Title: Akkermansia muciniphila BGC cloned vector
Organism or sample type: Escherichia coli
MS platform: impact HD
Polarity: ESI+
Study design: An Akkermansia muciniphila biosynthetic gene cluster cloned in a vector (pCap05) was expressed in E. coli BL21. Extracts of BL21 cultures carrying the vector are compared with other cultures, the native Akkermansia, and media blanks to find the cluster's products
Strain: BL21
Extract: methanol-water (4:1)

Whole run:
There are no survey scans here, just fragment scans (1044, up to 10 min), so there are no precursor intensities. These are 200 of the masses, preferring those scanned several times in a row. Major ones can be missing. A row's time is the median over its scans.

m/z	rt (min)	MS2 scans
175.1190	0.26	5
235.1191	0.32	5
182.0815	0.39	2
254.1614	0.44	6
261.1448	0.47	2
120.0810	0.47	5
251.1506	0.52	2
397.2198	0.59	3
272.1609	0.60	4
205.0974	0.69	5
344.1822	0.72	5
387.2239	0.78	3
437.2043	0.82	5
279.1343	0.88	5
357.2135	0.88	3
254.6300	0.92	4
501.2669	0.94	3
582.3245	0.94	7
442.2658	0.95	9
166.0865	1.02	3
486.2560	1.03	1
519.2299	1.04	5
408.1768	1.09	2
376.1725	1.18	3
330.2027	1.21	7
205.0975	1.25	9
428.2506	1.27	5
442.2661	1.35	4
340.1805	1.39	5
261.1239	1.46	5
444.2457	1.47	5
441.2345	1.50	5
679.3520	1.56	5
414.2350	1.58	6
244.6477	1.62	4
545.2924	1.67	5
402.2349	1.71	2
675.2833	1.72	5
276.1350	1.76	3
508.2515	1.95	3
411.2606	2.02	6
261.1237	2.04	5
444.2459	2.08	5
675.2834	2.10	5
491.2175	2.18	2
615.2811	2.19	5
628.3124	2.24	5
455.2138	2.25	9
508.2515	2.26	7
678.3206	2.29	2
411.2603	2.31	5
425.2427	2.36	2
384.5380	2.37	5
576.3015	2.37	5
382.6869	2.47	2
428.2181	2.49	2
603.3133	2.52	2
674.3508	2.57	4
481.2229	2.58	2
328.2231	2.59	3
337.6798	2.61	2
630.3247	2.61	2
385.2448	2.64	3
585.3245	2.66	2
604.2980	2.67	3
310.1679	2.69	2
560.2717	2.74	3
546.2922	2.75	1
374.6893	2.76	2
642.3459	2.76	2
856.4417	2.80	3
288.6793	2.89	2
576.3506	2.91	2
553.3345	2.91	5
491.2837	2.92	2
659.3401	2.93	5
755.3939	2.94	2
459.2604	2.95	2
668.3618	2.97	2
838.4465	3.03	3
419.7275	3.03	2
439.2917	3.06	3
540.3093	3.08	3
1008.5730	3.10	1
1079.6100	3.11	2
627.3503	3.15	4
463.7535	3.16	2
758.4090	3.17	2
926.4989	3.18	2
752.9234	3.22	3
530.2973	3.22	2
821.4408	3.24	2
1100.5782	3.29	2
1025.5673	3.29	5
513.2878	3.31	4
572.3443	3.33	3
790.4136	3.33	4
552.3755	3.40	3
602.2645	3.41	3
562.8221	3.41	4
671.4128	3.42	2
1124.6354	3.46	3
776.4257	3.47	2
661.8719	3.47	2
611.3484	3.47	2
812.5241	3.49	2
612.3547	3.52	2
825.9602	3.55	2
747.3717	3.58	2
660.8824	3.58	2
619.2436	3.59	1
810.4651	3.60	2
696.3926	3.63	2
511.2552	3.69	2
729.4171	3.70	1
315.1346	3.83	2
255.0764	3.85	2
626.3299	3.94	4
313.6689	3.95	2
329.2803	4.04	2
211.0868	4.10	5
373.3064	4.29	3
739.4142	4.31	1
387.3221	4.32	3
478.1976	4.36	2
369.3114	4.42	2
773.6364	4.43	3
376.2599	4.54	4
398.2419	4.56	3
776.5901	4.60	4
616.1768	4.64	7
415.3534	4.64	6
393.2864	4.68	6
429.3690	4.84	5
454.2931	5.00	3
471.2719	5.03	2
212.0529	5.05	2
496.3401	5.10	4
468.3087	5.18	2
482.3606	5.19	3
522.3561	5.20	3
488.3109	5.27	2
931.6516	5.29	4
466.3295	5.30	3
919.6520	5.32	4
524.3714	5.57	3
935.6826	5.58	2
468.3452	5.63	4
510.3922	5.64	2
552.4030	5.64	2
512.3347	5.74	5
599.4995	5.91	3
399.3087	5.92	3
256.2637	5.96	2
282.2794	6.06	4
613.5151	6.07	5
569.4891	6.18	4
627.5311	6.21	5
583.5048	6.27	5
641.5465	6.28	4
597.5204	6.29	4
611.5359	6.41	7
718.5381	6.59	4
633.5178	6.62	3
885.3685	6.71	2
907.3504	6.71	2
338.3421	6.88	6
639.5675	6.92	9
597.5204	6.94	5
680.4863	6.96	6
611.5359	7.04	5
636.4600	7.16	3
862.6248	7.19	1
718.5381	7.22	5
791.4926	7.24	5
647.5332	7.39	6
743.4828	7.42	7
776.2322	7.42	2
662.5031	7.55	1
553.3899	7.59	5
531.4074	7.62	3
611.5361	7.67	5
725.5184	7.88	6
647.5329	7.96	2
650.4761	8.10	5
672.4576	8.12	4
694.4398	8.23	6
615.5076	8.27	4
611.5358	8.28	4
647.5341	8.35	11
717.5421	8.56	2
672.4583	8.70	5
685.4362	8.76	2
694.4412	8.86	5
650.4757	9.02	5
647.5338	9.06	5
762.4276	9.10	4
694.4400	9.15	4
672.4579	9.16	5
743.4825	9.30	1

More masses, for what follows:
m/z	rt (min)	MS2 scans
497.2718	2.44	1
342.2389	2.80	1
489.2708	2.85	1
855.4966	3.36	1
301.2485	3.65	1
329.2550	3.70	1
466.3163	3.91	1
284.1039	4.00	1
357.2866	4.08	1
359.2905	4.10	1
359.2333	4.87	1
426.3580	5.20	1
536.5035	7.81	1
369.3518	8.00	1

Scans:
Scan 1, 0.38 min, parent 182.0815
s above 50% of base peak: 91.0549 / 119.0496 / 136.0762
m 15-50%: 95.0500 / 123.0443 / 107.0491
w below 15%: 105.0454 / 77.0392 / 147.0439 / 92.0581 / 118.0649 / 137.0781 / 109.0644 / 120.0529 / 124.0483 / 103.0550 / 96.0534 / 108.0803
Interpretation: [M+H]+ of Tyrosine (C9H11NO3); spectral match. NC(Cc1ccc(O)cc1)C(=O)O. Class: Carboxylic acids and derivatives.
Assigned peaks:
- 77.0392 = C6H5+ phenyl
- 91.0549 = C7H7+ benzyl/tropylium
- 95.0500 = C6H7O+ (piece *c1ccc(O)cc1)
- 103.0550 = C8H7+ loss of CH5NO3
- 107.0491 = C7H7O+ hydroxybenzyl
- 109.0644 = C7H9O+ (piece *Cc1ccc(O)cc1)
- 118.0649 = C8H8N+ loss of CH2O2 + H2O
- 119.0496 = C8H7O+ loss of CH5NO2
- 123.0443 = C7H7O2+ loss of C2H5NO
- 136.0762 = C8H10NO+ tyrosine immonium
- 147.0439 = C9H7O2+ loss of H2O + NH3

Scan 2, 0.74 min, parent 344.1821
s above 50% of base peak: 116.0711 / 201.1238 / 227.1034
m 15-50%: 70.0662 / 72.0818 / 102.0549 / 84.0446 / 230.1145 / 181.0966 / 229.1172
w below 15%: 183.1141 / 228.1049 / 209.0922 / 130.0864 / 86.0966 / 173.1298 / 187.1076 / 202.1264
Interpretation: [M+H]+ of C15H25N3O6; a weak lead is Glu-Val-Pro, CC(C)C(NC(=O)C(N)CCC(=O)O)C(=O)N1CCCC1C(=O)O or something close to it. Likely class: Carboxylic acids and derivatives.
Assigned peaks:
- 70.0662 = C4H8N+
- 72.0818 = C4H10N+
- 84.0446 = C4H6NO+
- 86.0966 = C5H12N+
- 102.0549 = C4H8NO2+
- 116.0711 = C5H10NO2+
- 130.0864 = C6H12NO2+
- 173.1298 = C8H17N2O2+
- 181.0966 = C9H13N2O2+
- 183.1141 = C9H15N2O2+
- 187.1076 = C8H15N2O3+
- 201.1238 = C9H17N2O3+
- 209.0922 = C10H13N2O3+
- 227.1034 = C10H15N2O4+
- 230.1145 = C9H16N3O4+

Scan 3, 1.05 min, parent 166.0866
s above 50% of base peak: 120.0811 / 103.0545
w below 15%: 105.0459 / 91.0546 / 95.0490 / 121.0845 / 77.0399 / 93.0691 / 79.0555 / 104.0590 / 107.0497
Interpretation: [M+H]+ of Phenylalanine (C9H11NO2); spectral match. NC(Cc1ccccc1)C(=O)O.
Assigned peaks:
- 91.0546 = C7H7+ benzyl/tropylium
- 93.0691 = C7H9+ (piece *Cc1ccccc1)
- 95.0490 = C6H7O+ loss of C3H5NO
- 103.0545 = C8H7+ loss of CH5NO2
- 120.0811 = C8H10N+ phenylalanine immonium

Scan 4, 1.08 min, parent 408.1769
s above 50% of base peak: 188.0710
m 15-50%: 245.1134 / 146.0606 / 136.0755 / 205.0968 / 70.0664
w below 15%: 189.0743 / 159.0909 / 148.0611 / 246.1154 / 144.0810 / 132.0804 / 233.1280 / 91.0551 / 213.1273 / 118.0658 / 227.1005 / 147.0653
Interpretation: [M+H]+ of C19H25N3O7; a weak lead is Tyr-Pro-Glu, NC(Cc1ccc(O)cc1)C(=O)N1CCCC1C(=O)NC(CCC(=O)O)C(=O)O or something close to it.
Assigned peaks:
- 136.0755 = C8H10NO+
- 146.0606 = C9H8NO+
- 148.0611 = C5H10NO4+
- 188.0710 = C11H10NO2+
- 205.0968 = C11H13N2O2+
- 245.1134 = C10H17N2O5+
Possible structures for C19H25N3O7 [M+H]+ (probability):
- 0.41 Tyr-Pro-Glu, NC(Cc1ccc(O)cc1)C(=O)N1CCCC1C(=O)NC(CCC(=O)O)C(=O)O
- 0.59 something else

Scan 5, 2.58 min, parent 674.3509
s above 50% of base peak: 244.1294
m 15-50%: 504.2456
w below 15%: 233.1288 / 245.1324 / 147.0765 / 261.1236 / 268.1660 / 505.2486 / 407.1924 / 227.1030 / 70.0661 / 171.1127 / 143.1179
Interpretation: [M+H]+ of C32H47N7O9; a weak lead is CC(N)C(=O)NC(C(=O)N1CCCC1C(=O)NC(Cc1ccc(O)cc1)C(=O)N1CCCC1C(=O)NC(CCC(N)=O)C(=O)O)C(C)C or something close to it.
Assigned peaks:
- 147.0765 = C5H11N2O3+
- 233.1288 = C13H17N2O2+
- 244.1294 = C10H18N3O4+
- 261.1236 = C14H17N2O3+
- 268.1660 = C13H22N3O3+
- 407.1924 = C19H27N4O6+
- 504.2456 = C24H34N5O7+

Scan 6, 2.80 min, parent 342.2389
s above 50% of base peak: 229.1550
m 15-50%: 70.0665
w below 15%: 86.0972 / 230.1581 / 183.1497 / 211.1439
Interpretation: Level 2: diprotin A | C17H31N3O4 | [M+H]+ | CCC(C)C(N)C(=O)N1CCCC1C(=O)NC(C(=O)O)C(C)CC No standard was run, so an isomer is possible. (Organic acids and derivatives > Carboxylic acids and derivatives).
Assigned peaks:
- 86.0972 = C5H12N+
- 183.1497 = C10H19N2O+
- 211.1439 = C11H19N2O2+
- 229.1550 = C11H21N2O3+

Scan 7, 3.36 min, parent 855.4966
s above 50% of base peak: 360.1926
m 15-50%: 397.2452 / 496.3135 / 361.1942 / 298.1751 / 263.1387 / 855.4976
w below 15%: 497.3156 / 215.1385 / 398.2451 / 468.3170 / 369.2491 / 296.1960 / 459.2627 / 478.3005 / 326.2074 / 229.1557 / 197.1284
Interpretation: [M+H]+ of C43H66N8O10; a weak lead is CC(C)C(NC(=O)C(NC(=O)C1CCCN1C(=O)C(N)C(C)O)C(C)C)C(=O)NC(C(=O)N1CCCC1C(=O)N1CCCC1C(=O)NC(Cc1ccccc1)C(=O)O)C(C)C or something close to it. Likely class: Polypeptides.
Assigned peaks:
- 197.1284 = C10H17N2O2+
- 229.1557 = C11H21N2O3+
- 263.1387 = C14H19N2O3+
- 326.2074 = C16H28N3O4+
- 360.1926 = C19H26N3O4+
- 369.2491 = C17H37O8+
- 398.2451 = C23H32N3O3+
- 468.3170 = C22H46NO9+
- 855.4976 = precursor

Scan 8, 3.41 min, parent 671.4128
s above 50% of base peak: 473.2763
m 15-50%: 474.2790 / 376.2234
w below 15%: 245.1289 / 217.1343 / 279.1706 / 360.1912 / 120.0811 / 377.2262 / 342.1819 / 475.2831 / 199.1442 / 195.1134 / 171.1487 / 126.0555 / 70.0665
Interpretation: [M+H]+ of C35H54N6O7; a weak lead is CC(C)CC(NC(=O)C(Cc1ccccc1)NC(=O)C1CCCN1C(=O)C1CCCN1C(=O)C(NC(=O)C(N)C(C)C)C(C)C)C(=O)O or something close to it. Likely class: Polypeptides.
Assigned peaks:
- 120.0811 = C8H10N+
- 217.1343 = C13H17N2O+
- 245.1289 = C14H17N2O2+
- 279.1706 = C15H23N2O3+
- 342.1819 = C19H24N3O3+
- 376.2234 = C20H30N3O4+
- 473.2763 = C25H37N4O5+

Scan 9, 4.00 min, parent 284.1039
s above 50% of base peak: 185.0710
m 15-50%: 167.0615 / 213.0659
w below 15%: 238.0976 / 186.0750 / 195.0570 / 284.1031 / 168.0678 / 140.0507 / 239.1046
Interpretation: Tentatively 2-(9H-pyrido[3,4-b]indole-3-carbonylamino)propanoic acid, CC(NC(=O)c1cc2c(cn1)[nH]c1ccccc12)C(=O)O (C15H13N3O3, [M+H]+).
Assigned peaks:
- 140.0507 = C10H6N+
- 167.0615 = C11H7N2+
- 185.0710 = C11H9N2O+ loss of C4H5NO2
- 213.0659 = C12H9N2O2+ loss of C3H5NO
- 238.0976 = C14H12N3O+ loss of CH2O2
- 284.1031 = precursor
Possible structures for C15H13N3O3 [M+H]+ (probability):
- 0.51 2-(9H-pyrido[3,4-b]indole-3-carbonylamino)propanoic acid, CC(NC(=O)c1cc2c(cn1)[nH]c1ccccc12)C(=O)O
- 0.08 CC(NC(=O)c1nccc2c1[nH]c1ccccc12)C(=O)O (in silico)
- 0.41 something else

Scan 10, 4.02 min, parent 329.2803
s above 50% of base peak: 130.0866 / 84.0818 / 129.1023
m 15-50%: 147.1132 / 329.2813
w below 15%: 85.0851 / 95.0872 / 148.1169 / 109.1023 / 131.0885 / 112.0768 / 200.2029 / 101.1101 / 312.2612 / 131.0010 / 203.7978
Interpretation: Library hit: Lys-C12:0; C18H36N2O3; [M+H]+; CCCCCCCCCCCC(=O)NC(CCCCN)C(=O)O. Branching and double-bond position are not determined by this spectrum.
Assigned peaks:
- 84.0818 = C5H10N+
- 109.1023 = C8H13+
- 112.0768 = C6H10NO+
- 129.1023 = C6H13N2O+
- 130.0866 = C6H12NO2+
- 147.1132 = C6H15N2O2+
- 329.2813 = precursor

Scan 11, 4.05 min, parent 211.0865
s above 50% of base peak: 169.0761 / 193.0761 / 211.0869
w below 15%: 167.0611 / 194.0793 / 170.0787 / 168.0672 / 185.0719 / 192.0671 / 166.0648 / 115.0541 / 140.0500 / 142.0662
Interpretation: [M+H]+, C13H10N2O, c1ccc2[nH]c3c(C(C)=O)nccc3c2c1, 1-acetyl beta carboline [level 2]. Compound class: Alkaloids and derivatives / Harmala alkaloids.
Assigned peaks:
- 166.0648 = C12H8N+ loss of CH3NO
- 167.0611 = C11H7N2+ loss of C2H4O
- 169.0761 = C11H9N2+ loss of C2H2O
- 185.0719 = C11H9N2O+ loss of C2H2
- 193.0761 = C13H9N2+ loss of H2O
- 211.0869 = precursor

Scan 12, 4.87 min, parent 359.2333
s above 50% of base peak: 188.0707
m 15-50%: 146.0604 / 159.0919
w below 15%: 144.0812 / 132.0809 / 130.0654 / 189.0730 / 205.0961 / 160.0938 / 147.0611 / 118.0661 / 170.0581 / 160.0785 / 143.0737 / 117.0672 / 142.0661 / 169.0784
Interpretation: Level 2: C10:0 N-Acyl Tryptophan | C21H30N2O3 | [M+H]+ | CCCCCCCCCC(=O)NC(Cc1c[nH]c2ccccc12)C(=O)O.
Assigned peaks:
- 118.0661 = C8H8N+ (piece *c1c[nH]c2ccccc12)
- 130.0654 = C9H8N+ indolylmethyl (quinolinium)
- 132.0809 = C9H10N+ (piece *Cc1c[nH]c2ccccc12)
- 142.0661 = C10H8N+
- 144.0812 = C10H10N+
- 146.0604 = C9H8NO+
- 159.0919 = C10H11N2+ tryptophan immonium
- 188.0707 = C11H10NO2+ (piece *C(Cc1c[nH]c2ccccc12)C(=O)O)

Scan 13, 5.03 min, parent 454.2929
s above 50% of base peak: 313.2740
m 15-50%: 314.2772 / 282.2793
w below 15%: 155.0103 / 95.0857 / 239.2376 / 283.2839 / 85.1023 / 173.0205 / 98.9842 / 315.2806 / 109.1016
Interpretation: LPE 16:0, C21H44NO7P, [M+H]+; lysophosphatidylethanolamine by its class-specific fragments.
Assigned peaks:
- 155.0103 = C3H8O5P+
- 282.2793 = C18H36NO+
- 313.2740 = C19H37O3+

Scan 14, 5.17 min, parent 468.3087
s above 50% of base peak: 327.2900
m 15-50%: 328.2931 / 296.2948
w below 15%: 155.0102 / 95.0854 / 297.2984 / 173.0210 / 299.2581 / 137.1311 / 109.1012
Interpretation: Lipid: LPE 17:0 (C22H46NO7P, [M+H]+). The spectrum gives chain length, not branching or attachment site.
Assigned peaks:
- 296.2948 = C19H38NO+
- 327.2900 = C20H39O3+

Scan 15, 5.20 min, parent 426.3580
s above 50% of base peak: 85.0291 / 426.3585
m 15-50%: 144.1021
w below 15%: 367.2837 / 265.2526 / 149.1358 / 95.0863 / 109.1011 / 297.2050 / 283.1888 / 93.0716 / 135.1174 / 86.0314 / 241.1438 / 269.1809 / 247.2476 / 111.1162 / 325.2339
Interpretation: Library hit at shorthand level: CAR 18:1 | C25H47NO4 | [M+H]+. Class: acylcarnitine.
Assigned peaks:
- 85.0291 = C4H5O2+
- 95.0863 = C7H11+
- 109.1011 = C8H13+
- 135.1174 = C10H15+
- 144.1021 = C7H14NO2+
- 241.1438 = C13H21O4+
- 265.2526 = C18H33O+
- 426.3585 = precursor

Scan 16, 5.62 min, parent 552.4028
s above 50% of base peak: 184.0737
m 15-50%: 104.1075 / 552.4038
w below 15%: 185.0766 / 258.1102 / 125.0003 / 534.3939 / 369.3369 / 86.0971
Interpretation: Level 3: LPC 20:0 | C28H58NO7P | [M+H]+. Branching and the place of the chain on the backbone are not determined.
Assigned peaks:
- 104.1075 = C5H14NO+
- 125.0003 = C2H6O4P+
- 184.0737 = C5H15NO4P+
- 258.1102 = C8H21NO6P+
- 534.3939 = C28H57NO6P+ loss of H2O
- 552.4038 = precursor

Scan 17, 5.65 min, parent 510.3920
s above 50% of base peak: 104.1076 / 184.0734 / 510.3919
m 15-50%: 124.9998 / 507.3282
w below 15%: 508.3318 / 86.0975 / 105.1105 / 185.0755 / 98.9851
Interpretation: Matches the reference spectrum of LPC O-18:0: C26H56NO6P, ion [M+H]+. Class: ether lysophosphatidylcholine.
Assigned peaks:
- 86.0975 = C5H12N+
- 104.1076 = C5H14NO+
- 124.9998 = C2H6O4P+
- 184.0734 = C5H15NO4P+
- 510.3919 = precursor

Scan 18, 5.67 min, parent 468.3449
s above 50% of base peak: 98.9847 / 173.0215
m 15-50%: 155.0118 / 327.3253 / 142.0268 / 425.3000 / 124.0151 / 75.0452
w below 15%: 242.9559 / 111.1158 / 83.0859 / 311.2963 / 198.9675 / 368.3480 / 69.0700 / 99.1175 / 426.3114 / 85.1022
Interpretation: Probably LPE O-18:0, C23H50NO6P, as [M+H]+.
Assigned peaks:
- 69.0700 = C5H9+
- 75.0452 = C3H7O2+
- 83.0859 = C6H11+
- 85.1022 = C6H13+
- 98.9847 = H4O4P+
- 99.1175 = C7H15+
- 124.0151 = C2H7NO3P+
- 142.0268 = C2H9NO4P+
- 173.0215 = C3H10O6P+

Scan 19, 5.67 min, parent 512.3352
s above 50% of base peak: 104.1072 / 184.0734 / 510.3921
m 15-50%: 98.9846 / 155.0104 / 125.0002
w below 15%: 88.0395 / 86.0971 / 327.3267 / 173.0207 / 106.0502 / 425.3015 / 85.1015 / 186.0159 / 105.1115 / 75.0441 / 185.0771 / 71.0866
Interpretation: A weak lead: LPS O-18:0, C24H50NO8P, [M+H]+.
Assigned peaks:
- 75.0441 = C3H7O2+
- 85.1015 = C6H13+
- 86.0971 = C5H12N+
- 88.0395 = C3H6NO2+
- 98.9846 = H4O4P+
- 104.1072 = C5H14NO+
- 106.0502 = C3H8NO3+
- 125.0002 = C2H6O4P+
- 155.0104 = C3H8O5P+
- 173.0207 = C3H10O6P+
- 184.0734 = C5H15NO4P+
- 186.0159 = C3H9NO6P+
- 327.3267 = C21H43O2+

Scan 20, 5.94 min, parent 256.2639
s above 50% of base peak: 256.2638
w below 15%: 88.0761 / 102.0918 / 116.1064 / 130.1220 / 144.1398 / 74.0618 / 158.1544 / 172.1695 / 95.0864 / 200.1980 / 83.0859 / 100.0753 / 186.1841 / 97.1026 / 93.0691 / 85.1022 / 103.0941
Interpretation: Likely Palmitamide, CCCCCCCCCCCCCCCC(N)=O or a close isomer (C16H33NO, [M+H]+).
Assigned peaks:
- 83.0859 = C6H11+
- 85.1022 = C6H13+
- 88.0761 = C4H10NO+
- 95.0864 = C7H11+
- 100.0753 = C5H10NO+
- 102.0918 = C5H12NO+
- 116.1064 = C6H14NO+
- 130.1220 = C7H16NO+
- 158.1544 = C9H20NO+ loss of C7H14
- 172.1695 = C10H22NO+ loss of C6H12
- 256.2638 = precursor

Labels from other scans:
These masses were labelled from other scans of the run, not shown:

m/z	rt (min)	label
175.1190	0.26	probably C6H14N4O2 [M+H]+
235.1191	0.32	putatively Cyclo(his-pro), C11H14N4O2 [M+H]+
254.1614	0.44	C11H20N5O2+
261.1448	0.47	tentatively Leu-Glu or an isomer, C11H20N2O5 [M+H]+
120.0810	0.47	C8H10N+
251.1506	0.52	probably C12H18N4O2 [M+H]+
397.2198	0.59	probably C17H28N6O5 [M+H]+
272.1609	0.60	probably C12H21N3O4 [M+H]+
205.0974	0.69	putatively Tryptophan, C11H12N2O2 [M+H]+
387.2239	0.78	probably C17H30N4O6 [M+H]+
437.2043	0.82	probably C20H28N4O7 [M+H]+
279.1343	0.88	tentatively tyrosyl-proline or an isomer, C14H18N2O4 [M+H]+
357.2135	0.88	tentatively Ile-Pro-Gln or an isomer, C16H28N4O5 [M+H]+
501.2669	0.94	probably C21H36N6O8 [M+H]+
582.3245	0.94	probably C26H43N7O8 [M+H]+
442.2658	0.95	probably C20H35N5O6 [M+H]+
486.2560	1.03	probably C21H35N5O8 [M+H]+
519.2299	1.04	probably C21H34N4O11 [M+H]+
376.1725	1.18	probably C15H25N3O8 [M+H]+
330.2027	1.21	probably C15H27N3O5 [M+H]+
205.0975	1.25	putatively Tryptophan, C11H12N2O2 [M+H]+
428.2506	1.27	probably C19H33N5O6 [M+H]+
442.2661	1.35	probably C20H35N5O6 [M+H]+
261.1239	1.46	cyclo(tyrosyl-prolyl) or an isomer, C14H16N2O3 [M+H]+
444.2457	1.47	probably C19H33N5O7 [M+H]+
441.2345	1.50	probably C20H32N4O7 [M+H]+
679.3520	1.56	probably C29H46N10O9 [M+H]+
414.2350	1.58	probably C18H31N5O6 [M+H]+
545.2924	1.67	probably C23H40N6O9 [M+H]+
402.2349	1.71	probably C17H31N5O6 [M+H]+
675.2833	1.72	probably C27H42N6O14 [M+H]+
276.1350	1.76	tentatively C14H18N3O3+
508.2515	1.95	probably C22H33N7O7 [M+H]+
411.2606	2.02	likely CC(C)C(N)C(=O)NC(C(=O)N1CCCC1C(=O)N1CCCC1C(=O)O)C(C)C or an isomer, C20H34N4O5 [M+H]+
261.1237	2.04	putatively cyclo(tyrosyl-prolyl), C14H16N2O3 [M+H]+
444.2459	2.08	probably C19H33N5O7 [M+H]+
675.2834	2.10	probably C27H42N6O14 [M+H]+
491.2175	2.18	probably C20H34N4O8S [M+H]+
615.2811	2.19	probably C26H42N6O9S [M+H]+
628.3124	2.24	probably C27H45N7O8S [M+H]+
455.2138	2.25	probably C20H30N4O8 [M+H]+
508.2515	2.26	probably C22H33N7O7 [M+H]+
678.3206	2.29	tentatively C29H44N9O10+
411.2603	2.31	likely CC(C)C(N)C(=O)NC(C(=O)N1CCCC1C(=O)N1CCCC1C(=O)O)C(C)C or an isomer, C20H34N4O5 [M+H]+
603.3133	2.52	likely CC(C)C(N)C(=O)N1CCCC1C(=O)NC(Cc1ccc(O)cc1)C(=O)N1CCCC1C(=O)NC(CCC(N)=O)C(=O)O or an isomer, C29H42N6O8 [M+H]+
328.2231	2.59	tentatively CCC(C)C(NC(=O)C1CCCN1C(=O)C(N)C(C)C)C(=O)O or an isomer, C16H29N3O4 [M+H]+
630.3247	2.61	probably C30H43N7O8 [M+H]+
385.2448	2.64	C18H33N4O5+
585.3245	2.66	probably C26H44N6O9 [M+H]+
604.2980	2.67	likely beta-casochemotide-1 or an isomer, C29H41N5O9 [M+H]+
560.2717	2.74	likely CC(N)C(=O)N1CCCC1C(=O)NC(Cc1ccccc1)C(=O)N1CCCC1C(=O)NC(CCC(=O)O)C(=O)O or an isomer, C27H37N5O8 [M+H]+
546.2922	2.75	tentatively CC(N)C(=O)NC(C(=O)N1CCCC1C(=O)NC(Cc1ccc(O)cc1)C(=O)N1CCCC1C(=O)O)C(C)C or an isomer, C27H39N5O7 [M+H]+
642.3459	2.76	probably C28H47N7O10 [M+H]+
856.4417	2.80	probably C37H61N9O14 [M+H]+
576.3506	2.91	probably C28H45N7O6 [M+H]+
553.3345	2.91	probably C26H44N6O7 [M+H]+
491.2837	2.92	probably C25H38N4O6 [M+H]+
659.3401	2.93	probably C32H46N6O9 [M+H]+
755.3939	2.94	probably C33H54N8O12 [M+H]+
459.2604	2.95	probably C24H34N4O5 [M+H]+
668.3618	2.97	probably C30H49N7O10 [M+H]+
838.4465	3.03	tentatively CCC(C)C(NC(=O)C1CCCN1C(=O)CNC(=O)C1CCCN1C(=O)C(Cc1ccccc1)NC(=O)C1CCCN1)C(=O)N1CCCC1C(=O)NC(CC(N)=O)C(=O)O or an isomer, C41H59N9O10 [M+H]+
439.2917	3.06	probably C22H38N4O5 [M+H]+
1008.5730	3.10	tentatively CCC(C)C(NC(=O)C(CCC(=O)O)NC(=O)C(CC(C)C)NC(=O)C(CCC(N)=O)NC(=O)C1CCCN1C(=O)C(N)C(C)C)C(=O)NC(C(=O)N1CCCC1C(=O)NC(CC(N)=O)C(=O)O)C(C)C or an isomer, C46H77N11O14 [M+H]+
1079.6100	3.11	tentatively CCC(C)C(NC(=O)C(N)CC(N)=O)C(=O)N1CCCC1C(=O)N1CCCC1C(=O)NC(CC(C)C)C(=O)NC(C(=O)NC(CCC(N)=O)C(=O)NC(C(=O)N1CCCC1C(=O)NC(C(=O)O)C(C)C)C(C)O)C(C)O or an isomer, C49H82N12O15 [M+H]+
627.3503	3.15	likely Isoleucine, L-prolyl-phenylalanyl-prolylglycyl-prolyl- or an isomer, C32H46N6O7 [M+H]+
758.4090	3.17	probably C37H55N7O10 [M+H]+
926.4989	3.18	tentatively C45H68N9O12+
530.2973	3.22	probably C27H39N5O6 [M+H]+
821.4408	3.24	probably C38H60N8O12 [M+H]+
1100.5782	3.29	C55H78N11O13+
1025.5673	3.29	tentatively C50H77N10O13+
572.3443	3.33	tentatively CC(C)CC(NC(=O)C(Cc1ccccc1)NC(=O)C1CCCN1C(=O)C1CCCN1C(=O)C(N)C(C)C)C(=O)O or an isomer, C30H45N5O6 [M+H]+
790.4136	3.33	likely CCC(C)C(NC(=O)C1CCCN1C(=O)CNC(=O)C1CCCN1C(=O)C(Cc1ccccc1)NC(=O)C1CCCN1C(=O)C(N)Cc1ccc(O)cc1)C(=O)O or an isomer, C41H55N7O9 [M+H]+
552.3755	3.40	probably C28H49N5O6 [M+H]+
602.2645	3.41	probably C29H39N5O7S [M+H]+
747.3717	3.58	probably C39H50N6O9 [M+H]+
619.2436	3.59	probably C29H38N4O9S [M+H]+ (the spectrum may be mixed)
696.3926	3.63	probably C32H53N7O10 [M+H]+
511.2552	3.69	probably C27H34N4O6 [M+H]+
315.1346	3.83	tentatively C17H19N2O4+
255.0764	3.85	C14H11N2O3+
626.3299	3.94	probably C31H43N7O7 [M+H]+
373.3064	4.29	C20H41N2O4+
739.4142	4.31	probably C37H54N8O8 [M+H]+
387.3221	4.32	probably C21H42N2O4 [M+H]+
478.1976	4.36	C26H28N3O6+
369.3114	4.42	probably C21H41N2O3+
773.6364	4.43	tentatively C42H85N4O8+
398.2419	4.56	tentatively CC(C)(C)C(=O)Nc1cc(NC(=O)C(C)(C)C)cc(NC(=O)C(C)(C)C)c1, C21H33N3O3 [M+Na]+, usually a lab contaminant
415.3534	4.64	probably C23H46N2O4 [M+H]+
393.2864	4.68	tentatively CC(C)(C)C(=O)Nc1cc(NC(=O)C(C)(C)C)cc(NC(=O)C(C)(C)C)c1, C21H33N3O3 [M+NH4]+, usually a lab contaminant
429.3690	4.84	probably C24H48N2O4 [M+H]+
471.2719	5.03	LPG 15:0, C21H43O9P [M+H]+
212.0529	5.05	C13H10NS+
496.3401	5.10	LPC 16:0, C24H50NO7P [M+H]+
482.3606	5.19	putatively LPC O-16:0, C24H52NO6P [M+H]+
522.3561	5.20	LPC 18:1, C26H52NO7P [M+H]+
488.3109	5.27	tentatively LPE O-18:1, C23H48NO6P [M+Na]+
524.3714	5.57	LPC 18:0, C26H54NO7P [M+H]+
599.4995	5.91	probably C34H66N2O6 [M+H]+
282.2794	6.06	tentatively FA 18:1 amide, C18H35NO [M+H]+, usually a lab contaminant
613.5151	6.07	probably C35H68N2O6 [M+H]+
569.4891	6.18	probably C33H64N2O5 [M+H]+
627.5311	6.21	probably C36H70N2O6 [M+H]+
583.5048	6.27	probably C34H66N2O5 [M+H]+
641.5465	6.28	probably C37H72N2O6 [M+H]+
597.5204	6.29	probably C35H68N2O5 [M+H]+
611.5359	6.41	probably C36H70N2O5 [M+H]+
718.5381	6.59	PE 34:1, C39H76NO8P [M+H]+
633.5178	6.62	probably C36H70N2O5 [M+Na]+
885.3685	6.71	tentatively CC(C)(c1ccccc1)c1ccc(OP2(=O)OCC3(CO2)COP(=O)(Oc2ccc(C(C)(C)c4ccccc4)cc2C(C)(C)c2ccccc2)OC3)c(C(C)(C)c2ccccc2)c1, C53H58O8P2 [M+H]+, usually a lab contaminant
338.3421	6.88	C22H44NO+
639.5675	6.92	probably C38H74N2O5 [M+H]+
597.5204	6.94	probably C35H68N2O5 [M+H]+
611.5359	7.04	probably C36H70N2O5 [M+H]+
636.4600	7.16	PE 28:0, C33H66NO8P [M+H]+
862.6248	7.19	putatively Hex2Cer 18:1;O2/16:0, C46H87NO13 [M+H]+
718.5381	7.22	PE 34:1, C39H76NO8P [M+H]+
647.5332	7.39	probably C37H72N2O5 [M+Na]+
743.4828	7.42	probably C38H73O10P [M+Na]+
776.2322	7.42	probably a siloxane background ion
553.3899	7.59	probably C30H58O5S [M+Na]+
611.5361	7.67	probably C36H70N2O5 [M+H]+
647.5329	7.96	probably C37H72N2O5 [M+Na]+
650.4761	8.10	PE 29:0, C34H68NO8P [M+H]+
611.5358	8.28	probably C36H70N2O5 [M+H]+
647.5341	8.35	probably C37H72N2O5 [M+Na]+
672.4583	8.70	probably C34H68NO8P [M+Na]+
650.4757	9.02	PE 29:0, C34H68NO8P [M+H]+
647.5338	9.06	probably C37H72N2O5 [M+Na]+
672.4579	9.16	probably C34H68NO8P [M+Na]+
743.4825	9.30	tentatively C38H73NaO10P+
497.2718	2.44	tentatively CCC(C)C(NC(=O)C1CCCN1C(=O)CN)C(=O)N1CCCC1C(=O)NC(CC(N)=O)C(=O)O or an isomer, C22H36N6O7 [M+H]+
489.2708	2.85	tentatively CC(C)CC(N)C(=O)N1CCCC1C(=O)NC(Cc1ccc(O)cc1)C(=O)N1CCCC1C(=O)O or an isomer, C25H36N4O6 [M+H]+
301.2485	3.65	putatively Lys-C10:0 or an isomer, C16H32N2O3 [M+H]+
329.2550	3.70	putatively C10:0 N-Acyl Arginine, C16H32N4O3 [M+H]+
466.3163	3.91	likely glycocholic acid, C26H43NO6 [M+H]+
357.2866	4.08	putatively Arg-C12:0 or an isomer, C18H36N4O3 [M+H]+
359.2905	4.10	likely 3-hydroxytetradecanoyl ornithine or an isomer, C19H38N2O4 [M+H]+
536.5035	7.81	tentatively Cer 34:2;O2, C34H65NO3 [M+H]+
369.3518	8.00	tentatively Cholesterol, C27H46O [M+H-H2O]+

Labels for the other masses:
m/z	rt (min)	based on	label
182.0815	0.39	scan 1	putatively Tyrosine, C9H11NO3 [M+H]+
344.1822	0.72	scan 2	tentatively Glu-Val-Pro or an isomer, C15H25N3O6 [M+H]+
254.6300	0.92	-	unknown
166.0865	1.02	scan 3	putatively Phenylalanine, C9H11NO2 [M+H]+
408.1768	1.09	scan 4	tentatively Tyr-Pro-Glu or an isomer, C19H25N3O7 [M+H]+
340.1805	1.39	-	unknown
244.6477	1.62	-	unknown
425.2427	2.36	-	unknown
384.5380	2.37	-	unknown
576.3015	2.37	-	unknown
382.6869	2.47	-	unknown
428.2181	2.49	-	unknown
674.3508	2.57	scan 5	tentatively CC(N)C(=O)NC(C(=O)N1CCCC1C(=O)NC(Cc1ccc(O)cc1)C(=O)N1CCCC1C(=O)NC(CCC(N)=O)C(=O)O)C(C)C or an isomer, C32H47N7O9 [M+H]+
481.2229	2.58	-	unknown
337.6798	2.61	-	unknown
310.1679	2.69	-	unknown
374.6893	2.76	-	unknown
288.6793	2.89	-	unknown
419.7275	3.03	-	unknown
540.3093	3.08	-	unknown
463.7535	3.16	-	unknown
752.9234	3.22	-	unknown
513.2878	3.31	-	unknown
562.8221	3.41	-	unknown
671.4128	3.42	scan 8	tentatively CC(C)CC(NC(=O)C(Cc1ccccc1)NC(=O)C1CCCN1C(=O)C1CCCN1C(=O)C(NC(=O)C(N)C(C)C)C(C)C)C(=O)O or an isomer, C35H54N6O7 [M+H]+
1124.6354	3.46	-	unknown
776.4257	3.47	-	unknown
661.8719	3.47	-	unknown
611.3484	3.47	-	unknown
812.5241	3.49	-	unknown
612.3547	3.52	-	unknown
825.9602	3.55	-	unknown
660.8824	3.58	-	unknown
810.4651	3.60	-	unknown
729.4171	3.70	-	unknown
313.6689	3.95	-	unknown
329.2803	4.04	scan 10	putatively Lys-C12:0 or an isomer, C18H36N2O3 [M+H]+
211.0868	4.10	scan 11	putatively 1-acetyl beta carboline, C13H10N2O [M+H]+
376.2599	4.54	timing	probably [M+H]+ of the molecule that gives 398.2419 (C21H33N3O3), usually a lab contaminant
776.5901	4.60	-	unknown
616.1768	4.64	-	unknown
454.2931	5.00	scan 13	LPE 16:0, C21H44NO7P [M+H]+
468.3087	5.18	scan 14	LPE 17:0, C22H46NO7P [M+H]+
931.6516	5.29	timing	probably [2M+H]+ of the molecule that gives 488.3109 (tentatively LPE O-18:1)
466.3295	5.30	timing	probably [M+H]+ of the molecule that gives 488.3109 (tentatively LPE O-18:1)
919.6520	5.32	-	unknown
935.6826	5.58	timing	probably [2M+H]+ of the molecule that gives 468.3452 (likely LPE O-18:0)
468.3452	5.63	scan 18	likely LPE O-18:0, C23H50NO6P [M+H]+
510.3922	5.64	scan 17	putatively LPC O-18:0, C26H56NO6P [M+H]+
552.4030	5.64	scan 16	LPC 20:0, C28H58NO7P [M+H]+
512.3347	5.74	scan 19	tentatively LPS O-18:0, C24H50NO8P [M+H]+
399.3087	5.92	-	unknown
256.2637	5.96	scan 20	likely Palmitamide or an isomer, C16H33NO [M+H]+, usually a lab contaminant
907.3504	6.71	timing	probably [M+Na]+ of the molecule that gives 885.3685 (C53H58O8P2), usually a lab contaminant
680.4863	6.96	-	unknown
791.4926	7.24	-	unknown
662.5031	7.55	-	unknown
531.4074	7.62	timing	probably [M+H]+ of the molecule that gives 553.3899 (C30H58O5S)
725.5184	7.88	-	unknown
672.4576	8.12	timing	probably [M+Na]+ of the molecule that gives 650.4761 (PE 29:0)
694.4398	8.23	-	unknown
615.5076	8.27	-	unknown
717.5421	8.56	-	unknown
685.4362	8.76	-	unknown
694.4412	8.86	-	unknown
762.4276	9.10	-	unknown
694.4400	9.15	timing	probably [M+2Na-H]+ of the molecule that gives 672.4579 (C34H68NO8P)
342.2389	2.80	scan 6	putatively diprotin A or an isomer, C17H31N3O4 [M+H]+
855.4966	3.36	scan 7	tentatively CC(C)C(NC(=O)C(NC(=O)C1CCCN1C(=O)C(N)C(C)O)C(C)C)C(=O)NC(C(=O)N1CCCC1C(=O)N1CCCC1C(=O)NC(Cc1ccccc1)C(=O)O)C(C)C or an isomer, C43H66N8O10 [M+H]+
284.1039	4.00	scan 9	tentatively 2-(9H-pyrido[3,4-b]indole-3-carbonylamino)propanoic acid, C15H13N3O3 [M+H]+
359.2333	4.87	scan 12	putatively C10:0 N-Acyl Tryptophan, C21H30N2O3 [M+H]+
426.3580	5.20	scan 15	putatively CAR 18:1, C25H47NO4 [M+H]+

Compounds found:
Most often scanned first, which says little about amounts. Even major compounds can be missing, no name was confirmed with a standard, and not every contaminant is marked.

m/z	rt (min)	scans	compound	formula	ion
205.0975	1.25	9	putatively Tryptophan	C11H12N2O2	[M+H]+
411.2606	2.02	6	likely CC(C)C(N)C(=O)NC(C(=O)N1CCCC1C(=O)N1CCCC1C(=O)O)C(C)C or an isomer	C20H34N4O5	[M+H]+
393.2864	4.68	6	tentatively CC(C)(C)C(=O)Nc1cc(NC(=O)C(C)(C)C)cc(NC(=O)C(C)(C)C)c1, usually a lab contaminant	C21H33N3O3	[M+NH4]+
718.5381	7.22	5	PE 34:1	C39H76NO8P	[M+H]+
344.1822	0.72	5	tentatively Glu-Val-Pro or an isomer	C15H25N3O6	[M+H]+
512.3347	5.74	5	tentatively LPS O-18:0	C24H50NO8P	[M+H]+
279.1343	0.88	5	tentatively tyrosyl-proline or an isomer	C14H18N2O4	[M+H]+
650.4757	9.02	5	PE 29:0	C34H68NO8P	[M+H]+
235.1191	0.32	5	putatively Cyclo(his-pro)	C11H14N4O2	[M+H]+
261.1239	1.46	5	cyclo(tyrosyl-prolyl) or an isomer	C14H16N2O3	[M+H]+
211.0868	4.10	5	putatively 1-acetyl beta carboline	C13H10N2O	[M+H]+
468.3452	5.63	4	likely LPE O-18:0	C23H50NO6P	[M+H]+
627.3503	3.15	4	likely Isoleucine, L-prolyl-phenylalanyl-prolylglycyl-prolyl- or an isomer	C32H46N6O7	[M+H]+
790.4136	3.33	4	likely CCC(C)C(NC(=O)C1CCCN1C(=O)CNC(=O)C1CCCN1C(=O)C(Cc1ccccc1)NC(=O)C1CCCN1C(=O)C(N)Cc1ccc(O)cc1)C(=O)O or an isomer	C41H55N7O9	[M+H]+
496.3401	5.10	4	LPC 16:0	C24H50NO7P	[M+H]+
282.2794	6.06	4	tentatively FA 18:1 amide, usually a lab contaminant	C18H35NO	[M+H]+
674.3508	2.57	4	tentatively CC(N)C(=O)NC(C(=O)N1CCCC1C(=O)NC(Cc1ccc(O)cc1)C(=O)N1CCCC1C(=O)NC(CCC(N)=O)C(=O)O)C(C)C or an isomer	C32H47N7O9	[M+H]+
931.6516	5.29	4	tentatively LPE O-18:1	C23H48NO6P	probably [2M+H]+
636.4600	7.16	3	PE 28:0	C33H66NO8P	[M+H]+
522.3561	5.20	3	LPC 18:1	C26H52NO7P	[M+H]+
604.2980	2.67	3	likely beta-casochemotide-1 or an isomer	C29H41N5O9	[M+H]+
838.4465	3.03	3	tentatively CCC(C)C(NC(=O)C1CCCN1C(=O)CNC(=O)C1CCCN1C(=O)C(Cc1ccccc1)NC(=O)C1CCCN1)C(=O)N1CCCC1C(=O)NC(CC(N)=O)C(=O)O or an isomer	C41H59N9O10	[M+H]+
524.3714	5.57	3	LPC 18:0	C26H54NO7P	[M+H]+
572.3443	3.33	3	tentatively CC(C)CC(NC(=O)C(Cc1ccccc1)NC(=O)C1CCCN1C(=O)C1CCCN1C(=O)C(N)C(C)C)C(=O)O or an isomer	C30H45N5O6	[M+H]+
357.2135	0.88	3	tentatively Ile-Pro-Gln or an isomer	C16H28N4O5	[M+H]+
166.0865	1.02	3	putatively Phenylalanine	C9H11NO2	[M+H]+
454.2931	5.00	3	LPE 16:0	C21H44NO7P	[M+H]+
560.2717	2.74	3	likely CC(N)C(=O)N1CCCC1C(=O)NC(Cc1ccccc1)C(=O)N1CCCC1C(=O)NC(CCC(=O)O)C(=O)O or an isomer	C27H37N5O8	[M+H]+
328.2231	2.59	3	tentatively CCC(C)C(NC(=O)C1CCCN1C(=O)C(N)C(C)C)C(=O)O or an isomer	C16H29N3O4	[M+H]+
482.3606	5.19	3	putatively LPC O-16:0	C24H52NO6P	[M+H]+
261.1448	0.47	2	tentatively Leu-Glu or an isomer	C11H20N2O5	[M+H]+
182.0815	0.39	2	putatively Tyrosine	C9H11NO3	[M+H]+
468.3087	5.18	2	LPE 17:0	C22H46NO7P	[M+H]+
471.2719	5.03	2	LPG 15:0	C21H43O9P	[M+H]+
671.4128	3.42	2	tentatively CC(C)CC(NC(=O)C(Cc1ccccc1)NC(=O)C1CCCN1C(=O)C1CCCN1C(=O)C(NC(=O)C(N)C(C)C)C(C)C)C(=O)O or an isomer	C35H54N6O7	[M+H]+
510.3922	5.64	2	putatively LPC O-18:0	C26H56NO6P	[M+H]+
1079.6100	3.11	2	tentatively CCC(C)C(NC(=O)C(N)CC(N)=O)C(=O)N1CCCC1C(=O)N1CCCC1C(=O)NC(CC(C)C)C(=O)NC(C(=O)NC(CCC(N)=O)C(=O)NC(C(=O)N1CCCC1C(=O)NC(C(=O)O)C(C)C)C(C)O)C(C)O or an isomer	C49H82N12O15	[M+H]+
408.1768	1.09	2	tentatively Tyr-Pro-Glu or an isomer	C19H25N3O7	[M+H]+
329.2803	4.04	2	putatively Lys-C12:0 or an isomer	C18H36N2O3	[M+H]+
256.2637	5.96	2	likely Palmitamide or an isomer, usually a lab contaminant	C16H33NO	[M+H]+
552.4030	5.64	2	LPC 20:0	C28H58NO7P	[M+H]+
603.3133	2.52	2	likely CC(C)C(N)C(=O)N1CCCC1C(=O)NC(Cc1ccc(O)cc1)C(=O)N1CCCC1C(=O)NC(CCC(N)=O)C(=O)O or an isomer	C29H42N6O8	[M+H]+
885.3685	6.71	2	tentatively CC(C)(c1ccccc1)c1ccc(OP2(=O)OCC3(CO2)COP(=O)(Oc2ccc(C(C)(C)c4ccccc4)cc2C(C)(C)c2ccccc2)OC3)c(C(C)(C)c2ccccc2)c1, usually a lab contaminant	C53H58O8P2	[M+H]+
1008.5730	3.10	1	tentatively CCC(C)C(NC(=O)C(CCC(=O)O)NC(=O)C(CC(C)C)NC(=O)C(CCC(N)=O)NC(=O)C1CCCN1C(=O)C(N)C(C)C)C(=O)NC(C(=O)N1CCCC1C(=O)NC(CC(N)=O)C(=O)O)C(C)C or an isomer	C46H77N11O14	[M+H]+
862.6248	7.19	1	putatively Hex2Cer 18:1;O2/16:0	C46H87NO13	[M+H]+
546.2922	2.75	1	tentatively CC(N)C(=O)NC(C(=O)N1CCCC1C(=O)NC(Cc1ccc(O)cc1)C(=O)N1CCCC1C(=O)O)C(C)C or an isomer	C27H39N5O7	[M+H]+
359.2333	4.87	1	putatively C10:0 N-Acyl Tryptophan	C21H30N2O3	[M+H]+
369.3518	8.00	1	tentatively Cholesterol	C27H46O	[M+H-H2O]+
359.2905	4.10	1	likely 3-hydroxytetradecanoyl ornithine or an isomer	C19H38N2O4	[M+H]+
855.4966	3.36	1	tentatively CC(C)C(NC(=O)C(NC(=O)C1CCCN1C(=O)C(N)C(C)O)C(C)C)C(=O)NC(C(=O)N1CCCC1C(=O)N1CCCC1C(=O)NC(Cc1ccccc1)C(=O)O)C(C)C or an isomer	C43H66N8O10	[M+H]+
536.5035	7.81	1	tentatively Cer 34:2;O2	C34H65NO3	[M+H]+
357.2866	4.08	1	putatively Arg-C12:0 or an isomer	C18H36N4O3	[M+H]+
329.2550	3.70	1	putatively C10:0 N-Acyl Arginine	C16H32N4O3	[M+H]+
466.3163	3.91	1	likely glycocholic acid	C26H43NO6	[M+H]+
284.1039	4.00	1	tentatively 2-(9H-pyrido[3,4-b]indole-3-carbonylamino)propanoic acid	C15H13N3O3	[M+H]+
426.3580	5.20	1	putatively CAR 18:1	C25H47NO4	[M+H]+
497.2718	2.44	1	tentatively CCC(C)C(NC(=O)C1CCCN1C(=O)CN)C(=O)N1CCCC1C(=O)NC(CC(N)=O)C(=O)O or an isomer	C22H36N6O7	[M+H]+
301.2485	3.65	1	putatively Lys-C10:0 or an isomer	C16H32N2O3	[M+H]+
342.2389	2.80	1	putatively diprotin A or an isomer	C17H31N3O4	[M+H]+
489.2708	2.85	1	tentatively CC(C)CC(N)C(=O)N1CCCC1C(=O)NC(Cc1ccc(O)cc1)C(=O)N1CCCC1C(=O)O or an isomer	C25H36N4O6	[M+H]+